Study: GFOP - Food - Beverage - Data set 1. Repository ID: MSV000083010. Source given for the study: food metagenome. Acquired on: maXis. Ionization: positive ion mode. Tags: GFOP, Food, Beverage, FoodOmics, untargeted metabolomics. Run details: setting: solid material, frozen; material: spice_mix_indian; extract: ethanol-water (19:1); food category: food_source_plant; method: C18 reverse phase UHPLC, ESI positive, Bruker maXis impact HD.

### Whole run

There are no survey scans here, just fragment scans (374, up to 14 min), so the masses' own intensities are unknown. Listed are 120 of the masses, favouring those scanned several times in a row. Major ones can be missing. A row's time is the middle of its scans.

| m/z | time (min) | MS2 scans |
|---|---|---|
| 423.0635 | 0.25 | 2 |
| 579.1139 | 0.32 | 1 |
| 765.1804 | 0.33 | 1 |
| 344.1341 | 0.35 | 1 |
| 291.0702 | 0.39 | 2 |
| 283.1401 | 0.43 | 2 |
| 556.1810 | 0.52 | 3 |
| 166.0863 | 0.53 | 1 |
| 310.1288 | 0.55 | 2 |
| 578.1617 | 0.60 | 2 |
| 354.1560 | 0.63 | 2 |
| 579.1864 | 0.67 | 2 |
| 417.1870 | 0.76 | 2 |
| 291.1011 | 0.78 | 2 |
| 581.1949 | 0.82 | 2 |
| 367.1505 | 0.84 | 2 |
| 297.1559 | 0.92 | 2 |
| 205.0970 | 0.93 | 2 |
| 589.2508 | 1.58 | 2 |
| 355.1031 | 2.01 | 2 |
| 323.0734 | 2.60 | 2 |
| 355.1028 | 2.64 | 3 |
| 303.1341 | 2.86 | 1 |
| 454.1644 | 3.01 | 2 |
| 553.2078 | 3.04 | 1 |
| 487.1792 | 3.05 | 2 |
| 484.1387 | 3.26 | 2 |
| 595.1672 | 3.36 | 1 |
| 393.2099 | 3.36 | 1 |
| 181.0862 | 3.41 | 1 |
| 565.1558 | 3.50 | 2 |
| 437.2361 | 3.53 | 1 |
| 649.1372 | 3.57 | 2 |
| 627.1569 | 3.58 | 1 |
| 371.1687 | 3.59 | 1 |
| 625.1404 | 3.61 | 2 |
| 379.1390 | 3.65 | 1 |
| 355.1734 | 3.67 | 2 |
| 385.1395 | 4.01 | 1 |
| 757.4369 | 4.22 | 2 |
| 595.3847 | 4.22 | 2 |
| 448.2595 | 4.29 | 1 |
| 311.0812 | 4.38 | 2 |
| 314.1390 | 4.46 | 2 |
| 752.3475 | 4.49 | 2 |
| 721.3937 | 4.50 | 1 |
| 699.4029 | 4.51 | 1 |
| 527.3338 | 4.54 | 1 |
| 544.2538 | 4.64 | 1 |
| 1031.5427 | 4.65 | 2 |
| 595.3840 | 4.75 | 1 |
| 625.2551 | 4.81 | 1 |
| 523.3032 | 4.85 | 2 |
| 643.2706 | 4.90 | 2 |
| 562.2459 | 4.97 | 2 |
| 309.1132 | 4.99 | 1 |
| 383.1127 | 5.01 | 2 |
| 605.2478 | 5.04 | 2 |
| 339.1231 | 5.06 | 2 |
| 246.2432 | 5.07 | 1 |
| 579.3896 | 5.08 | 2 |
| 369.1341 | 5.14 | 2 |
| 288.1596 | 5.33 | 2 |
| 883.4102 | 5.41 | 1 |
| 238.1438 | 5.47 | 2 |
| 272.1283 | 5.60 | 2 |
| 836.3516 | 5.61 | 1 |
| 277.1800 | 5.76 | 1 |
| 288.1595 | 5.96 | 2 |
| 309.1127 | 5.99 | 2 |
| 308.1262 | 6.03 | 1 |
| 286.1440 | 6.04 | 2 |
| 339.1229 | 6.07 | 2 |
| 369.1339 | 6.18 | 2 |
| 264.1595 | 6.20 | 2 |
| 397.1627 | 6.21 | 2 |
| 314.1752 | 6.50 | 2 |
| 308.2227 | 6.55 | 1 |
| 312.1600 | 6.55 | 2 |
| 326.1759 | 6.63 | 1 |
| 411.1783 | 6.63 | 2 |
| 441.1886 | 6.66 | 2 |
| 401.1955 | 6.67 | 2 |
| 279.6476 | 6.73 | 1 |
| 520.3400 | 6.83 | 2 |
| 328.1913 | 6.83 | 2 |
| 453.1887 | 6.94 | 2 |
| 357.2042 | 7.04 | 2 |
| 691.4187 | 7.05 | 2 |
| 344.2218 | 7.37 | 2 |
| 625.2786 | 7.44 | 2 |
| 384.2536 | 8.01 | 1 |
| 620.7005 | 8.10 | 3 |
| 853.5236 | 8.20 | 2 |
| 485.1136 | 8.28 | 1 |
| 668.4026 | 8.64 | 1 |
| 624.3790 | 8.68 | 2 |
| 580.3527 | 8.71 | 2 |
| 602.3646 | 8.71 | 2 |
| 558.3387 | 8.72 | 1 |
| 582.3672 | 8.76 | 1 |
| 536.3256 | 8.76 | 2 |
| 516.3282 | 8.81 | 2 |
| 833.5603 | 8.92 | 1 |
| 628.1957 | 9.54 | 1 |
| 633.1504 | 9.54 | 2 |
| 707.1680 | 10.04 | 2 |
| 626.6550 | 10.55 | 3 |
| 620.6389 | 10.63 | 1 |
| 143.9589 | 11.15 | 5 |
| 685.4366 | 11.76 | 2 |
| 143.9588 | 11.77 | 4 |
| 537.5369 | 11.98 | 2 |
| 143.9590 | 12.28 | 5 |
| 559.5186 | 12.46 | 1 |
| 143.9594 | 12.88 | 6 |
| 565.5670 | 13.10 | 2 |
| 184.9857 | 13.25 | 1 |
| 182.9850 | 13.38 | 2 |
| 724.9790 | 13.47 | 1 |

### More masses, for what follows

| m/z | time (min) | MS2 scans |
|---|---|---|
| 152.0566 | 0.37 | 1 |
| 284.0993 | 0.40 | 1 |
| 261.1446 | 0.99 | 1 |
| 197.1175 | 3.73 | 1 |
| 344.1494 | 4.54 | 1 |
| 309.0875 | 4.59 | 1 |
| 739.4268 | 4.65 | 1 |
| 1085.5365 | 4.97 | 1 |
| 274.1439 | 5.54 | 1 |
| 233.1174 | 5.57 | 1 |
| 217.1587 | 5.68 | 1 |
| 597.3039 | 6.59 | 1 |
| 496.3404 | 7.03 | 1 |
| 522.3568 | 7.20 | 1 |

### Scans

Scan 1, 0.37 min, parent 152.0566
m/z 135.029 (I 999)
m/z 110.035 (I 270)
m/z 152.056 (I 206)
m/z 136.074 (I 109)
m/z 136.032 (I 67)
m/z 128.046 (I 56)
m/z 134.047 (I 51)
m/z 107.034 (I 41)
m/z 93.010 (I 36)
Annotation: Neutral formula C5H5N5O ([M+H]+); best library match guanine, SMILES Nc1nc(=O)c2[nH]cnc2[nH]1. The isomer Isoguanine (Nc1nc(=O)[nH]c2nc[nH]c12) fits about as well. Compound class: Imidazopyrimidines.
Peak formulas, by exact mass: 110.035 C4H4N3O+ | 134.047 C5H4N5+ | 135.029 C5H3N4O+ | 152.056 C5H6N5O+ precursor

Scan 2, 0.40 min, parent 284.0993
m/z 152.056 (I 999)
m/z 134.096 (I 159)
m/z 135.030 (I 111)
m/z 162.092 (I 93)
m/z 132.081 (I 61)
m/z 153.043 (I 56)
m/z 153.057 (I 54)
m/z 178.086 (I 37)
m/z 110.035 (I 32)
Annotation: Tentatively Guanosine, Nc1nc2c(ncn2C2OC(CO)C(O)C2O)c(=O)[nH]1 or a related isomer (C10H13N5O5, [M+H]+).
Ranked candidates for C10H13N5O5 [M+H]+: Guanosine, Nc1nc2c(ncn2C2OC(CO)C(O)C2O)c(=O)[nH]1: 13% | Crotonoside, Nc1nc(O)nc2c1ncn2C1OC(CO)C(O)C1O: 5% | not listed: 82%
Peak formulas, by exact mass: 135.030 C5H3N4O+ | 152.056 C5H6N5O+

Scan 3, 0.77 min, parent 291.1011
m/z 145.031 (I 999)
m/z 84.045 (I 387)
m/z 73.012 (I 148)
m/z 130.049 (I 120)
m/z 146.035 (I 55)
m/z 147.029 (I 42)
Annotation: Glutamyl-S-allylcysteine, C11H18N2O5S, [M+H]+, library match (level 2). SMILES C=CCSCC(NC(=O)CCC(N)C(=O)O)C(=O)O.
Peak formulas, by exact mass: 84.045 C4H6NO+ | 130.049 C5H8NO3+ (piece *C(=O)CCC(N)C(=O)O) | 145.031 C6H9O2S+ (piece *C(CSCC=C)C(=O)O)

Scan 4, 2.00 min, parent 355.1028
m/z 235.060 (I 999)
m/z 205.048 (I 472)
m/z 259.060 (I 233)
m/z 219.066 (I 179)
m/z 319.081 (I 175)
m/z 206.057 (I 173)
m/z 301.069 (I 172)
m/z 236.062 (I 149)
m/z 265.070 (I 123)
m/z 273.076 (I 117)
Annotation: [M+H]+ of C16H18O9, probably Chlorogenic Acid, O=C(C=Cc1ccc(O)c(O)c1)OC1CC(O)(C(=O)O)CC(O)C1O. This scan alone may not settle the call.
Ranked candidates for C16H18O9 [M+H]+: Chlorogenic Acid, O=C(C=Cc1ccc(O)c(O)c1)OC1CC(O)(C(=O)O)CC(O)C1O: 81% | Cryptochlorogenic acid, O=C(C=Cc1ccc(O)c(O)c1)OC1C(O)CC(O)(C(=O)O)CC1O: 3% | not listed: 16%
Peak formulas, by exact mass: 206.057 C11H10O4+• | 219.066 C12H11O4+ | 235.060 C12H11O5+ | 259.060 C14H11O5+ | 265.070 C13H13O6+ | 273.076 C15H13O5+ | 319.081 C16H15O7+

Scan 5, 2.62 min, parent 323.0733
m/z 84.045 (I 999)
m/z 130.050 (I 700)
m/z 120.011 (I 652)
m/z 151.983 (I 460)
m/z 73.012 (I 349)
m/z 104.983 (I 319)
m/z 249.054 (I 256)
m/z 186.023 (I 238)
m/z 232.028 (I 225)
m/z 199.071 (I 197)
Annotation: Tentatively gamma-glutamyl-S-allylmercaptocysteine, C=CCSSCC(NC(=O)CCC(N)C(=O)O)C(=O)O (C11H18N2O5S2, [M+H]+). Class: Carboxylic acids and derivatives.
Ranked candidates for C11H18N2O5S2 [M+H]+: gamma-glutamyl-S-allylmercaptocysteine, C=CCSSCC(NC(=O)CCC(N)C(=O)O)C(=O)O: 68% | not listed: 32%
Peak formulas, by exact mass: 84.045 C4H6NO+ | 120.011 C3H6NO2S+ | 130.050 C5H8NO3+ | 151.983 C3H6NO2S2+ | 186.023 C7H8NO3S+ | 199.071 C8H11N2O4+ | 232.028 C8H10NO5S+ | 249.054 C8H13N2O5S+

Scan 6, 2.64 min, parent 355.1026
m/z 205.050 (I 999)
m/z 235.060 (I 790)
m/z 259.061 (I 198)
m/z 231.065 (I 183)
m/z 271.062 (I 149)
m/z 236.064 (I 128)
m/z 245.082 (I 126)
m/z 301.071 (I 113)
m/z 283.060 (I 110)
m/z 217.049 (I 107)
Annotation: Tentatively Biflorin, Cc1cc(=O)c2c(O)c(C3OC(CO)C(O)C(O)C3O)c(O)cc2o1 (C16H18O9, [M+H]+).
Ranked candidates for C16H18O9 [M+H]+: Biflorin, Cc1cc(=O)c2c(O)c(C3OC(CO)C(O)C(O)C3O)c(O)cc2o1: 59% | Isobiflorin, Cc1cc(=O)c2c(O)cc(O)c(C3OC(CO)C(O)C(O)C3O)c2o1: 5% | not listed: 36%
Peak formulas, by exact mass: 205.050 C11H9O4+ | 217.049 C12H9O4+ | 231.065 C13H11O4+ | 235.060 C12H11O5+ | 259.061 C14H11O5+ | 283.060 C16H11O5+ | 301.071 C16H13O6+

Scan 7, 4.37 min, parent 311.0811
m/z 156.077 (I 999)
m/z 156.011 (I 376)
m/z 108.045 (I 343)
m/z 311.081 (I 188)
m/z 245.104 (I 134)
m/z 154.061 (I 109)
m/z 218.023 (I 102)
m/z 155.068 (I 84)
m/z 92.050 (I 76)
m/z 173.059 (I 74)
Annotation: [M+H]+ of C12H14N4O4S, probably Sulfadimethoxine, COc1cc(NS(=O)(=O)c2ccc(N)cc2)nc(OC)n1. Class: Benzene and substituted derivatives.
Ranked candidates for C12H14N4O4S [M+H]+: Sulfadimethoxine, COc1cc(NS(=O)(=O)c2ccc(N)cc2)nc(OC)n1: 79% | sulphamoprine, COc1cc(OC)nc(NS(=O)(=O)c2ccc(N)cc2)n1: 9% | Sulfadoxine, COc1ncnc(NS(=O)(=O)c2ccc(N)cc2)c1OC: 5% | not listed: 7%
Peak formulas, by exact mass: 92.050 C6H6N+ (piece *c1ccc(N)cc1) | 108.045 C6H6NO+ | 154.061 C6H8N3O2+ (piece *Nc1cc(OC)nc(OC)n1) | 156.011 C6H6NO2S+ (piece *S(=O)(=O)c1ccc(N)cc1) | 156.077 C6H10N3O2+ (piece *Nc1cc(OC)nc(OC)n1) | 218.023 C6H8N3O4S+ (piece *S(=O)(=O)Nc1cc(OC)nc(OC)n1) | 245.104 C12H13N4O2+ | 311.081 C12H15N4O4S+ precursor

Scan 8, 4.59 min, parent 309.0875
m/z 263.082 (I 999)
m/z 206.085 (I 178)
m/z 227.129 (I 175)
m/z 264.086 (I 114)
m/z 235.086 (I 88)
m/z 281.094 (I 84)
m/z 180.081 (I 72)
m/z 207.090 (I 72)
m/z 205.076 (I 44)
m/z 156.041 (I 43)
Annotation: [M+H]+ of C17H12N2O4, probably Flazin, O=C(O)c1cc2c([nH]c3ccccc32)c(-c2ccc(CO)o2)n1. Class: Harmala alkaloids.
Ranked candidates for C17H12N2O4 [M+H]+: Flazin, O=C(O)c1cc2c([nH]c3ccccc32)c(-c2ccc(CO)o2)n1: 80% | not listed: 20%
Peak formulas, by exact mass: 180.081 C13H10N+ | 205.076 C14H9N2+ | 206.085 C14H10N2+• | 235.086 C15H11N2O+ | 263.082 C16H11N2O2+

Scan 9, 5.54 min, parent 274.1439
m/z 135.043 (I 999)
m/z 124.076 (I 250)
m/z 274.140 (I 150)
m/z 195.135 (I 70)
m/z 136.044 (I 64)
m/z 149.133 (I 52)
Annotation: [M+H]+ of C16H19NO3, probably Piperamide-C5:1, O=C(C=CCCc1ccc2c(c1)OCO2)N1CCCC1. Class: Benzodioxoles.
Ranked candidates for C16H19NO3 [M+H]+: Piperamide-C5:1, O=C(C=CCCc1ccc2c(c1)OCO2)N1CCCC1: 71% | not listed: 29%
Peak formulas, by exact mass: 124.076 C7H10NO+ (piece *C=CC(=O)N1CCCC1) | 135.043 C8H7O2+ methylenedioxybenzyl or methoxybenzoyl | 149.133 C11H17+

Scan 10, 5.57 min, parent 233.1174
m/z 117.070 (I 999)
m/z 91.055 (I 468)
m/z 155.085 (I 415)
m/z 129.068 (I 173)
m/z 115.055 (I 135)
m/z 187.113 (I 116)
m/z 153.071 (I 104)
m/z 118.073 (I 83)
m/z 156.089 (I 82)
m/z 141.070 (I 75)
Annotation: C14H16O3, seen as [M+H]+. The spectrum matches Dihydrokavain, c1cccc(CCC2CC(OC)=CC(=O)O2)c1 (MSI level 2). Belongs to Kavalactones.
Peak formulas, by exact mass: 91.055 C7H7+ benzyl/tropylium | 115.055 C9H7+ | 117.070 C9H9+ | 141.070 C11H9+ | 155.085 C12H11+

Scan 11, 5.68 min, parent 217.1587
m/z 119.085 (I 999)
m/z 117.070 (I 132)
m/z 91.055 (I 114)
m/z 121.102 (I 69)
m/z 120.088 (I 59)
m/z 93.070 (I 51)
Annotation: Tentatively ar-Turmerone, CC(C)=CC(=O)CC(C)c1ccc(C)cc1 or a related isomer (C15H20O, [M+H]+).
Ranked candidates for C15H20O [M+H]+: ar-Turmerone, CC(C)=CC(=O)CC(C)c1ccc(C)cc1: 47% | not listed: 53%
Peak formulas, by exact mass: 91.055 C7H7+ | 93.070 C7H9+ | 117.070 C9H9+ | 119.085 C9H11+

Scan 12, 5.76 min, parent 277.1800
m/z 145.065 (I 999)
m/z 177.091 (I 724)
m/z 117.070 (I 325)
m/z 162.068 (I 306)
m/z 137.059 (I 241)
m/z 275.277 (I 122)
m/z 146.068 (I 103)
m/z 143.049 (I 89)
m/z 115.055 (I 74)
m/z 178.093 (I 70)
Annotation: C17H26O4, seen as [M+H-H2O]+. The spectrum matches 6-Gingerol, CCCCCC(O)CC(=O)CCc1ccc(O)c(OC)c1 (MSI level 2). Regioisomers cannot be ruled out by MS2.
Peak formulas, by exact mass: 115.055 C9H7+ | 117.070 C9H9+ | 137.059 C8H9O2+ | 143.049 C10H7O+ | 145.065 C10H9O+ | 162.068 C10H10O2+• | 177.091 C11H13O2+

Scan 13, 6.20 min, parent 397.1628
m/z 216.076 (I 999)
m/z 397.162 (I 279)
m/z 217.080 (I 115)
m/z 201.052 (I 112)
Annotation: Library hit: 4-[2-(2,6-dimethoxy-4-prop-2-enylphenoxy)-1-hydroxypropyl]-2-methoxyphenol; C21H26O6; [M+Na]+; C=CCc1cc(OC)c(OC(C)C(O)c2ccc(O)c(OC)c2)c(OC)c1. Stereochemistry is not determined. Belongs to Lignans, neolignans and related compounds.
Peak formulas, by exact mass: 201.052 C10H10NaO3+ | 216.076 C11H13NaO3+• | 397.162 C21H26NaO6+ precursor

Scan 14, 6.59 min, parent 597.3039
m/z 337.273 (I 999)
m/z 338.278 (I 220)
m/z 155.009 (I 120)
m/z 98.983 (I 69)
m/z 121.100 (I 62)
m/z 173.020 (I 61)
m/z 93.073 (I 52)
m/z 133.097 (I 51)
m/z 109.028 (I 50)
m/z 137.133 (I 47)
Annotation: A weak lead: LPI 18:2, C27H49O12P, [M+H]+. This scan alone may not settle the call.
Peak formulas, by exact mass: 109.028 C6H5O2+ | 137.133 C10H17+ | 173.020 C3H10O6P+ | 337.273 C21H37O3+

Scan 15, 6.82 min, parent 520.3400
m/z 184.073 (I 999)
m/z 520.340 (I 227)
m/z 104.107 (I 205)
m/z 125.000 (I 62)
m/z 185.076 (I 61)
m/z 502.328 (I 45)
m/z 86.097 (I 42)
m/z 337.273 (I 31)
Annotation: lysophosphatidylcholine; LPC 18:2; C26H50NO7P; [M+H]+.
Peak formulas, by exact mass: 86.097 C5H12N+ | 104.107 C5H14NO+ | 125.000 C2H6O4P+ | 184.073 C5H15NO4P+ | 502.328 C26H49NO6P+ | 520.340 C26H51NO7P+ precursor

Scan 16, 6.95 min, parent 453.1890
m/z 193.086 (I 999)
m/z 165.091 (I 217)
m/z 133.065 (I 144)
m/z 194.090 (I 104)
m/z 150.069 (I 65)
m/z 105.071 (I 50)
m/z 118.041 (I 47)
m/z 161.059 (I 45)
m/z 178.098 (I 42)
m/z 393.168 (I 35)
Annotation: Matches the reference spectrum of 2-(4-Allyl-2,6-dimethoxyphenoxy)-1-(3,4-dimethoxyphenyl)propyl acetate. Formula C24H30O7, ion [M+Na]+, structure C=CCc1cc(OC)c(OC(C)C(OC(C)=O)c2ccc(OC)c(OC)c2)c(OC)c1. Stereochemistry is not determined. Belongs to Benzene and substituted derivatives.
Peak formulas, by exact mass: 105.071 C8H9+ | 133.065 C9H9O+ | 161.059 C10H9O2+ | 165.091 C10H13O2+ | 193.086 C11H13O3+ (piece *Oc1c(OC)cc(CC=C)cc1OC) | 393.168 C22H26NaO5+

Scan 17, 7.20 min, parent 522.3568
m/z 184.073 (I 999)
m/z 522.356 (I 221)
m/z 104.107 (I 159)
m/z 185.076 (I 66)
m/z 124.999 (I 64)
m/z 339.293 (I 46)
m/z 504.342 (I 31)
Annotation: lysophosphatidylcholine; LPC 18:1; C26H52NO7P; [M+H]+. The chain is known only by its carbons and double bonds.
Peak formulas, by exact mass: 104.107 C5H14NO+ | 124.999 C2H6O4P+ | 184.073 C5H15NO4P+ | 522.356 C26H53NO7P+ precursor

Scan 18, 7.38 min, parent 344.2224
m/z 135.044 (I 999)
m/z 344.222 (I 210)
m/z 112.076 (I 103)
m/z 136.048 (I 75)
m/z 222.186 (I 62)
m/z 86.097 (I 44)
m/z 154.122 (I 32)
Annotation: [M+H]+ of Piperolein B (C21H29NO3); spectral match. O=C(CCCCCCC=Cc1ccc2c(c1)OCO2)N1CCCCC1 Regioisomers cannot be ruled out by MS2. Class: Benzodioxoles.
Peak formulas, by exact mass: 86.097 C5H12N+ (piece *N1CCCCC1) | 112.076 C6H10NO+ (piece *C(=O)N1CCCCC1) | 135.044 C8H7O2+ | 154.122 C9H16NO+ (piece *CCCC(=O)N1CCCCC1) | 222.186 C14H24NO+ (piece *C=CCCCCCCC(=O)N1CCCCC1) | 344.222 C21H30NO3+ precursor

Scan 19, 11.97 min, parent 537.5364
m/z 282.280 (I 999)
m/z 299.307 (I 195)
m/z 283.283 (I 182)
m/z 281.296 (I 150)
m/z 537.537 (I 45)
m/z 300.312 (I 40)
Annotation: Tentatively N-[2-(hexadecanoylamino)ethyl]hexadecanamide, CCCCCCCCCCCCCCCC(=O)NCCNC(=O)CCCCCCCCCCCCCCC or a related isomer (C34H68N2O2, [M+H]+).
Peak formulas, by exact mass: 281.296 C18H37N2+ | 282.280 C18H36NO+ | 537.537 C34H69N2O2+ precursor

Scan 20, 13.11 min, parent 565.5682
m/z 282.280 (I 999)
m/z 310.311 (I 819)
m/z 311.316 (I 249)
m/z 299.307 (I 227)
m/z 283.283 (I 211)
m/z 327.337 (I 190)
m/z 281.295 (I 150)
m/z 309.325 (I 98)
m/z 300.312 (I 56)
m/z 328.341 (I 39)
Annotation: Tentatively N-[2-(hexadecanoylamino)ethyl]octadecanamide, CCCCCCCCCCCCCCCCCC(=O)NCCNC(=O)CCCCCCCCCCCCCCC or a related isomer (C36H72N2O2, [M+H]+). Class: Fatty Acyls.
Peak formulas, by exact mass: 281.295 C18H37N2+ | 282.280 C18H36NO+ | 299.307 C18H39N2O+ | 310.311 C20H40NO+ | 327.337 C20H43N2O+

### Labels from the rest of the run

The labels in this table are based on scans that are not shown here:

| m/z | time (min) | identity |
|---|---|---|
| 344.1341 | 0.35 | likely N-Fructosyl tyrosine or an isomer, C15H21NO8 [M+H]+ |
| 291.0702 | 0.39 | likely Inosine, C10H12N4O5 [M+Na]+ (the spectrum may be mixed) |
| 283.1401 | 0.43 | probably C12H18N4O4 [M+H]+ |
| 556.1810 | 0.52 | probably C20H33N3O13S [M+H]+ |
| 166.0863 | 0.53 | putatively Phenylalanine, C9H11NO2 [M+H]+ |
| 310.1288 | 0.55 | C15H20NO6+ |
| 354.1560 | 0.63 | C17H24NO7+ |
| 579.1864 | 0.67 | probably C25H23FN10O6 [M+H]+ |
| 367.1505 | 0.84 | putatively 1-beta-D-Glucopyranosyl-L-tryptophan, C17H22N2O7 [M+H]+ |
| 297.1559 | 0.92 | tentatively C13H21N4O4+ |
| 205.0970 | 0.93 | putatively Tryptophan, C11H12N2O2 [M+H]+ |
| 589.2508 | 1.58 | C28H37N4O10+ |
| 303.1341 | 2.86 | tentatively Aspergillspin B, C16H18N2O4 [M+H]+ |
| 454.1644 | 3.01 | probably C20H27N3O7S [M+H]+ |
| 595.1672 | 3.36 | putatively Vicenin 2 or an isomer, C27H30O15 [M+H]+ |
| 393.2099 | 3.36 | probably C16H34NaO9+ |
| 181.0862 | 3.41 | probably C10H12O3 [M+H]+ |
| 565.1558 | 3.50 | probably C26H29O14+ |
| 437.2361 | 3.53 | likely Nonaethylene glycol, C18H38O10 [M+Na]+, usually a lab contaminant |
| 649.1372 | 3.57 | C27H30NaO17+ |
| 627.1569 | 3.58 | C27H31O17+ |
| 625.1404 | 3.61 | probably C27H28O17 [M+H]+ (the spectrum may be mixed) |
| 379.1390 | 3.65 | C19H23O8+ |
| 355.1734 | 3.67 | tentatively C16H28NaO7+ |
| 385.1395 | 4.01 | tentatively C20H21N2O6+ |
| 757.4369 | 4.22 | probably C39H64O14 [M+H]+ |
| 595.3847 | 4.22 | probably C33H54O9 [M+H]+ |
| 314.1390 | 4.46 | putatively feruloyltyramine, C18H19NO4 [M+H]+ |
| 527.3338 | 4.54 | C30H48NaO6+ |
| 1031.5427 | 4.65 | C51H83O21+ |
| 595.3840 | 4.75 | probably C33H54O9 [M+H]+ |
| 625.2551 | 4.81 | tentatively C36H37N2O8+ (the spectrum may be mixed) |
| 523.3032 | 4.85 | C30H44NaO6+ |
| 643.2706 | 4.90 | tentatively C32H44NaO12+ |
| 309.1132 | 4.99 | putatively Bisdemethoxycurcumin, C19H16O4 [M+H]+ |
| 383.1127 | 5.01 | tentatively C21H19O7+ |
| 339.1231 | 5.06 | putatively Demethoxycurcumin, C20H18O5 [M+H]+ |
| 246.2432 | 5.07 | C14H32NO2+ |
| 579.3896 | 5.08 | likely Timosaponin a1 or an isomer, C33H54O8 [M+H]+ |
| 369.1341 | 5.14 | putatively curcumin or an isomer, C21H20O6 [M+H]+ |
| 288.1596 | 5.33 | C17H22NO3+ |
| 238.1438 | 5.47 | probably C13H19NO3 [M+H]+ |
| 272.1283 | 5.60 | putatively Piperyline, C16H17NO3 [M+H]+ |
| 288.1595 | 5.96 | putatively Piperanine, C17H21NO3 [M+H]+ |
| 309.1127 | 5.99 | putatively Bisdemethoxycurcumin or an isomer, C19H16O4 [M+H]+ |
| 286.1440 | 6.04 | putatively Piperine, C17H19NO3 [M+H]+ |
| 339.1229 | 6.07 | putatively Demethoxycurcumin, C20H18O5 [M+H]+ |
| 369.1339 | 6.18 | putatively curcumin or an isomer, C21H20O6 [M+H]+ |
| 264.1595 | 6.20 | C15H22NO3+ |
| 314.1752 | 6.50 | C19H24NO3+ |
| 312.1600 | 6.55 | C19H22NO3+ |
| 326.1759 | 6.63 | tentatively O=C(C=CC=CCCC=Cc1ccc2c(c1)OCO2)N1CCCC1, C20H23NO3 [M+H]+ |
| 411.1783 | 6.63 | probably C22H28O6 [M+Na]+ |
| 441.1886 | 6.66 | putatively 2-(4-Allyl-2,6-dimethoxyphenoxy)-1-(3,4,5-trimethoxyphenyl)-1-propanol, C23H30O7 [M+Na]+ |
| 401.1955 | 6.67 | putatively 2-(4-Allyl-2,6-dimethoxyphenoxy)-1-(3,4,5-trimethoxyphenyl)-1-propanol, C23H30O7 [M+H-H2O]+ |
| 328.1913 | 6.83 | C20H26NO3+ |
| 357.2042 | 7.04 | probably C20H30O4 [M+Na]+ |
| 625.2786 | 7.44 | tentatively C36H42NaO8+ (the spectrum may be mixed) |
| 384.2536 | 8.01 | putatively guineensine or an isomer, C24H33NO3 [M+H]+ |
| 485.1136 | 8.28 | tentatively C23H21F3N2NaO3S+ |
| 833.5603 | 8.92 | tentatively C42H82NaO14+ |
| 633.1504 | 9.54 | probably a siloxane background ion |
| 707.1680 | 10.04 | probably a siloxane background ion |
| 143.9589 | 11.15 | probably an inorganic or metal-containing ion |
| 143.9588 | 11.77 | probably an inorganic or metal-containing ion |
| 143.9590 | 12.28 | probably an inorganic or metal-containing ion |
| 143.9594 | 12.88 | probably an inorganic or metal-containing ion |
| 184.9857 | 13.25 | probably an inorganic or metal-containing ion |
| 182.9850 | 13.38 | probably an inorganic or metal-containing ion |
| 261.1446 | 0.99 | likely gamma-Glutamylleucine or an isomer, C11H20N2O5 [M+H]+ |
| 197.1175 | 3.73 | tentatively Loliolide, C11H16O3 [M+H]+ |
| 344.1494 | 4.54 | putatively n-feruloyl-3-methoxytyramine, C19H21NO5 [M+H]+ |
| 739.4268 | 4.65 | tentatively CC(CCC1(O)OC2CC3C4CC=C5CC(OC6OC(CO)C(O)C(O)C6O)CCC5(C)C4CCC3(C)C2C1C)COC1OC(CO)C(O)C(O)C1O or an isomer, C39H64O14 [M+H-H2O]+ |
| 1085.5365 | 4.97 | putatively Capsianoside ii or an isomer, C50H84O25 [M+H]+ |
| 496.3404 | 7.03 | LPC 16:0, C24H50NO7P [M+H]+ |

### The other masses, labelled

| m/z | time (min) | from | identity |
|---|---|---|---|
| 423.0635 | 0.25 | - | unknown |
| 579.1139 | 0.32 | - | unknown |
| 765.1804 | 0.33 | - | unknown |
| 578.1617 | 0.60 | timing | probably [M+Na]+ of the molecule that gives 556.1810 (C20H33N3O13S) |
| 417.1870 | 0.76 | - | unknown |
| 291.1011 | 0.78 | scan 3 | putatively Glutamyl-S-allylcysteine, C11H18N2O5S [M+H]+ |
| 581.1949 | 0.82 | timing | probably [2M+H]+ of the molecule that gives 291.1011 (putatively Glutamyl-S-allylcysteine) |
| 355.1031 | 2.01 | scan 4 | likely Chlorogenic Acid, C16H18O9 [M+H]+ |
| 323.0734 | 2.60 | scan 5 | tentatively gamma-glutamyl-S-allylmercaptocysteine, C11H18N2O5S2 [M+H]+ |
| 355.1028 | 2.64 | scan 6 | tentatively Biflorin, C16H18O9 [M+H]+ |
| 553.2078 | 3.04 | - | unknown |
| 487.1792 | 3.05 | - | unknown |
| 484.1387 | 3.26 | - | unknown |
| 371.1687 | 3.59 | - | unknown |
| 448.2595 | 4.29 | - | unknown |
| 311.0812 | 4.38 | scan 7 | likely Sulfadimethoxine, C12H14N4O4S [M+H]+, often an added standard |
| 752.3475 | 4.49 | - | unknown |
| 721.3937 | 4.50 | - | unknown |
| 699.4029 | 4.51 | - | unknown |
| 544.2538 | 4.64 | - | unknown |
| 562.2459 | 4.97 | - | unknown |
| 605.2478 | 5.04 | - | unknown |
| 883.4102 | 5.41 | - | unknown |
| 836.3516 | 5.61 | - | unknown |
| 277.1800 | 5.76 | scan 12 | putatively 6-Gingerol, C17H26O4 [M+H-H2O]+ |
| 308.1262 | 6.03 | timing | probably [M+Na]+ of the molecule that gives 286.1440 (putatively Piperine) |
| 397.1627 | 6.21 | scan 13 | putatively 4-[2-(2,6-dimethoxy-4-prop-2-enylphenoxy)-1-hydroxypropyl]-2-methoxyphenol, C21H26O6 [M+Na]+ |
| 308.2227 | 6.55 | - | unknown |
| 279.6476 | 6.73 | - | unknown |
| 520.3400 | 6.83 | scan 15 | LPC 18:2, C26H50NO7P [M+H]+ |
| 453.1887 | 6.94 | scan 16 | putatively 2-(4-Allyl-2,6-dimethoxyphenoxy)-1-(3,4-dimethoxyphenyl)propyl acetate, C24H30O7 [M+Na]+ |
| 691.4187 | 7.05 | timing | probably [2M+Na]+ of the molecule that gives 357.2042 (C20H30O4) |
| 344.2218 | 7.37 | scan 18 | putatively Piperolein B, C21H29NO3 [M+H]+ |
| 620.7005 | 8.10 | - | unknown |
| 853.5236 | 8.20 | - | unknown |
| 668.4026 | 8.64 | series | probably an ethoxylated polymer, one of a series 44.026 Da apart in neutral mass |
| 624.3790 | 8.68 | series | probably an ethoxylated polymer, one of a series 44.026 Da apart in neutral mass |
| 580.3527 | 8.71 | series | probably an ethoxylated polymer, one of a series 44.026 Da apart in neutral mass |
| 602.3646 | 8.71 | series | probably an ethoxylated polymer, one of a series 44.026 Da apart in neutral mass |
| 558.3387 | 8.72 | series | probably an ethoxylated polymer, one of a series 44.026 Da apart in neutral mass |
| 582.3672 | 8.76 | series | probably an ethoxylated polymer, one of a series 44.026 Da apart in neutral mass |
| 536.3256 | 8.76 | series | probably an ethoxylated polymer, one of a series 44.026 Da apart in neutral mass |
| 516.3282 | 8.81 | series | probably an ethoxylated polymer, one of a series 44.026 Da apart in neutral mass |
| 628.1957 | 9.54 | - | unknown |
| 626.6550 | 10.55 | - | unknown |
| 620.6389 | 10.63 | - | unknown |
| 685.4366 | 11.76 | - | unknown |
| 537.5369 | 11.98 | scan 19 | tentatively N-[2-(hexadecanoylamino)ethyl]hexadecanamide or an isomer, C34H68N2O2 [M+H]+, usually a lab contaminant |
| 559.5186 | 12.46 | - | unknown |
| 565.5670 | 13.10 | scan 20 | tentatively N-[2-(hexadecanoylamino)ethyl]octadecanamide or an isomer, C36H72N2O2 [M+H]+, usually a lab contaminant |
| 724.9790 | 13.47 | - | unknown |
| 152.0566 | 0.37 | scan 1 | putatively guanine or an isomer, C5H5N5O [M+H]+ |
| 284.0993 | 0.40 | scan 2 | tentatively Guanosine or an isomer, C10H13N5O5 [M+H]+ |
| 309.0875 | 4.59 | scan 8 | likely Flazin, C17H12N2O4 [M+H]+ |
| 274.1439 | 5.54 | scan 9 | likely Piperamide-C5:1, C16H19NO3 [M+H]+ |
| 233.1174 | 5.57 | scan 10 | putatively Dihydrokavain, C14H16O3 [M+H]+ |
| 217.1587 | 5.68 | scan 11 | tentatively ar-Turmerone or an isomer, C15H20O [M+H]+ |
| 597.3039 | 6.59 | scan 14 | tentatively LPI 18:2, C27H49O12P [M+H]+ |
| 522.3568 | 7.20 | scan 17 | LPC 18:1, C26H52NO7P [M+H]+ |

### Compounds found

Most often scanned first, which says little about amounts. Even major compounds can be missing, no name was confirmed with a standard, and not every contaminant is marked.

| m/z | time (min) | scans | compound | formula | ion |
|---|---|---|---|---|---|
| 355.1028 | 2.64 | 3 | tentatively Biflorin | C16H18O9 | [M+H]+ |
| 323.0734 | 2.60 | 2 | tentatively gamma-glutamyl-S-allylmercaptocysteine | C11H18N2O5S2 | [M+H]+ |
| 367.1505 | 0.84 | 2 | putatively 1-beta-D-Glucopyranosyl-L-tryptophan | C17H22N2O7 | [M+H]+ |
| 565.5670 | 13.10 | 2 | tentatively N-[2-(hexadecanoylamino)ethyl]octadecanamide or an isomer, usually a lab contaminant | C36H72N2O2 | [M+H]+ |
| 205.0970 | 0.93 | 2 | putatively Tryptophan | C11H12N2O2 | [M+H]+ |
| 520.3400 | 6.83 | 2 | LPC 18:2 | C26H50NO7P | [M+H]+ |
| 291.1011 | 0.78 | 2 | putatively Glutamyl-S-allylcysteine | C11H18N2O5S | [M+H]+ |
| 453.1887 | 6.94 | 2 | putatively 2-(4-Allyl-2,6-dimethoxyphenoxy)-1-(3,4-dimethoxyphenyl)propyl acetate | C24H30O7 | [M+Na]+ |
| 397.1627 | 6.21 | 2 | putatively 4-[2-(2,6-dimethoxy-4-prop-2-enylphenoxy)-1-hydroxypropyl]-2-methoxyphenol | C21H26O6 | [M+Na]+ |
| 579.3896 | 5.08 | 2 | likely Timosaponin a1 or an isomer | C33H54O8 | [M+H]+ |
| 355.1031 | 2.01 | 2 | likely Chlorogenic Acid | C16H18O9 | [M+H]+ |
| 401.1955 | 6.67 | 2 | putatively 2-(4-Allyl-2,6-dimethoxyphenoxy)-1-(3,4,5-trimethoxyphenyl)-1-propanol | C23H30O7 | [M+H-H2O]+ |
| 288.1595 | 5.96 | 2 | putatively Piperanine | C17H21NO3 | [M+H]+ |
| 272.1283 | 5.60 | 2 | putatively Piperyline | C16H17NO3 | [M+H]+ |
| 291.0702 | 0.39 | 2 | likely Inosine (the spectrum may be mixed) | C10H12N4O5 | [M+Na]+ |
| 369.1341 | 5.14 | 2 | putatively curcumin or an isomer | C21H20O6 | [M+H]+ |
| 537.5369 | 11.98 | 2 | tentatively N-[2-(hexadecanoylamino)ethyl]hexadecanamide or an isomer, usually a lab contaminant | C34H68N2O2 | [M+H]+ |
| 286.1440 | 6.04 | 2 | putatively Piperine | C17H19NO3 | [M+H]+ |
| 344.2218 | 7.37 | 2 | putatively Piperolein B | C21H29NO3 | [M+H]+ |
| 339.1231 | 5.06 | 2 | putatively Demethoxycurcumin | C20H18O5 | [M+H]+ |
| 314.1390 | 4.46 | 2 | putatively feruloyltyramine | C18H19NO4 | [M+H]+ |
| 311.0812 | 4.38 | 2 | likely Sulfadimethoxine, often an added standard | C12H14N4O4S | [M+H]+ |
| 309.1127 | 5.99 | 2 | putatively Bisdemethoxycurcumin or an isomer | C19H16O4 | [M+H]+ |
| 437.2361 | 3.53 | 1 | likely Nonaethylene glycol, usually a lab contaminant | C18H38O10 | [M+Na]+ |
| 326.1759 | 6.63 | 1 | tentatively O=C(C=CC=CCCC=Cc1ccc2c(c1)OCO2)N1CCCC1 | C20H23NO3 | [M+H]+ |
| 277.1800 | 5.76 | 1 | putatively 6-Gingerol | C17H26O4 | [M+H-H2O]+ |
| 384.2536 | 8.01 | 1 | putatively guineensine or an isomer | C24H33NO3 | [M+H]+ |
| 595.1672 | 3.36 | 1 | putatively Vicenin 2 or an isomer | C27H30O15 | [M+H]+ |
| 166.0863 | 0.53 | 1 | putatively Phenylalanine | C9H11NO2 | [M+H]+ |
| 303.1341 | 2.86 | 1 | tentatively Aspergillspin B | C16H18N2O4 | [M+H]+ |
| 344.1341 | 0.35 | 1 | likely N-Fructosyl tyrosine or an isomer | C15H21NO8 | [M+H]+ |
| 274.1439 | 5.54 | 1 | likely Piperamide-C5:1 | C16H19NO3 | [M+H]+ |
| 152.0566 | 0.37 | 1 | putatively guanine or an isomer | C5H5N5O | [M+H]+ |
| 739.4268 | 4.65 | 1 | tentatively CC(CCC1(O)OC2CC3C4CC=C5CC(OC6OC(CO)C(O)C(O)C6O)CCC5(C)C4CCC3(C)C2C1C)COC1OC(CO)C(O)C(O)C1O or an isomer | C39H64O14 | [M+H-H2O]+ |
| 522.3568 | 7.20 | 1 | LPC 18:1 | C26H52NO7P | [M+H]+ |
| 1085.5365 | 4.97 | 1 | putatively Capsianoside ii or an isomer | C50H84O25 | [M+H]+ |
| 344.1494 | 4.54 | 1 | putatively n-feruloyl-3-methoxytyramine | C19H21NO5 | [M+H]+ |
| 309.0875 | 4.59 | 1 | likely Flazin | C17H12N2O4 | [M+H]+ |
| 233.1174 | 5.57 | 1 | putatively Dihydrokavain | C14H16O3 | [M+H]+ |
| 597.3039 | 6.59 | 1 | tentatively LPI 18:2 | C27H49O12P | [M+H]+ |
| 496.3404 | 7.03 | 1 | LPC 16:0 | C24H50NO7P | [M+H]+ |
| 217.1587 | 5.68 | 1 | tentatively ar-Turmerone or an isomer | C15H20O | [M+H]+ |
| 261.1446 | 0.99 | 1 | likely gamma-Glutamylleucine or an isomer | C11H20N2O5 | [M+H]+ |
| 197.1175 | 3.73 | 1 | tentatively Loliolide | C11H16O3 | [M+H]+ |
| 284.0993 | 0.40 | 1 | tentatively Guanosine or an isomer | C10H13N5O5 | [M+H]+ |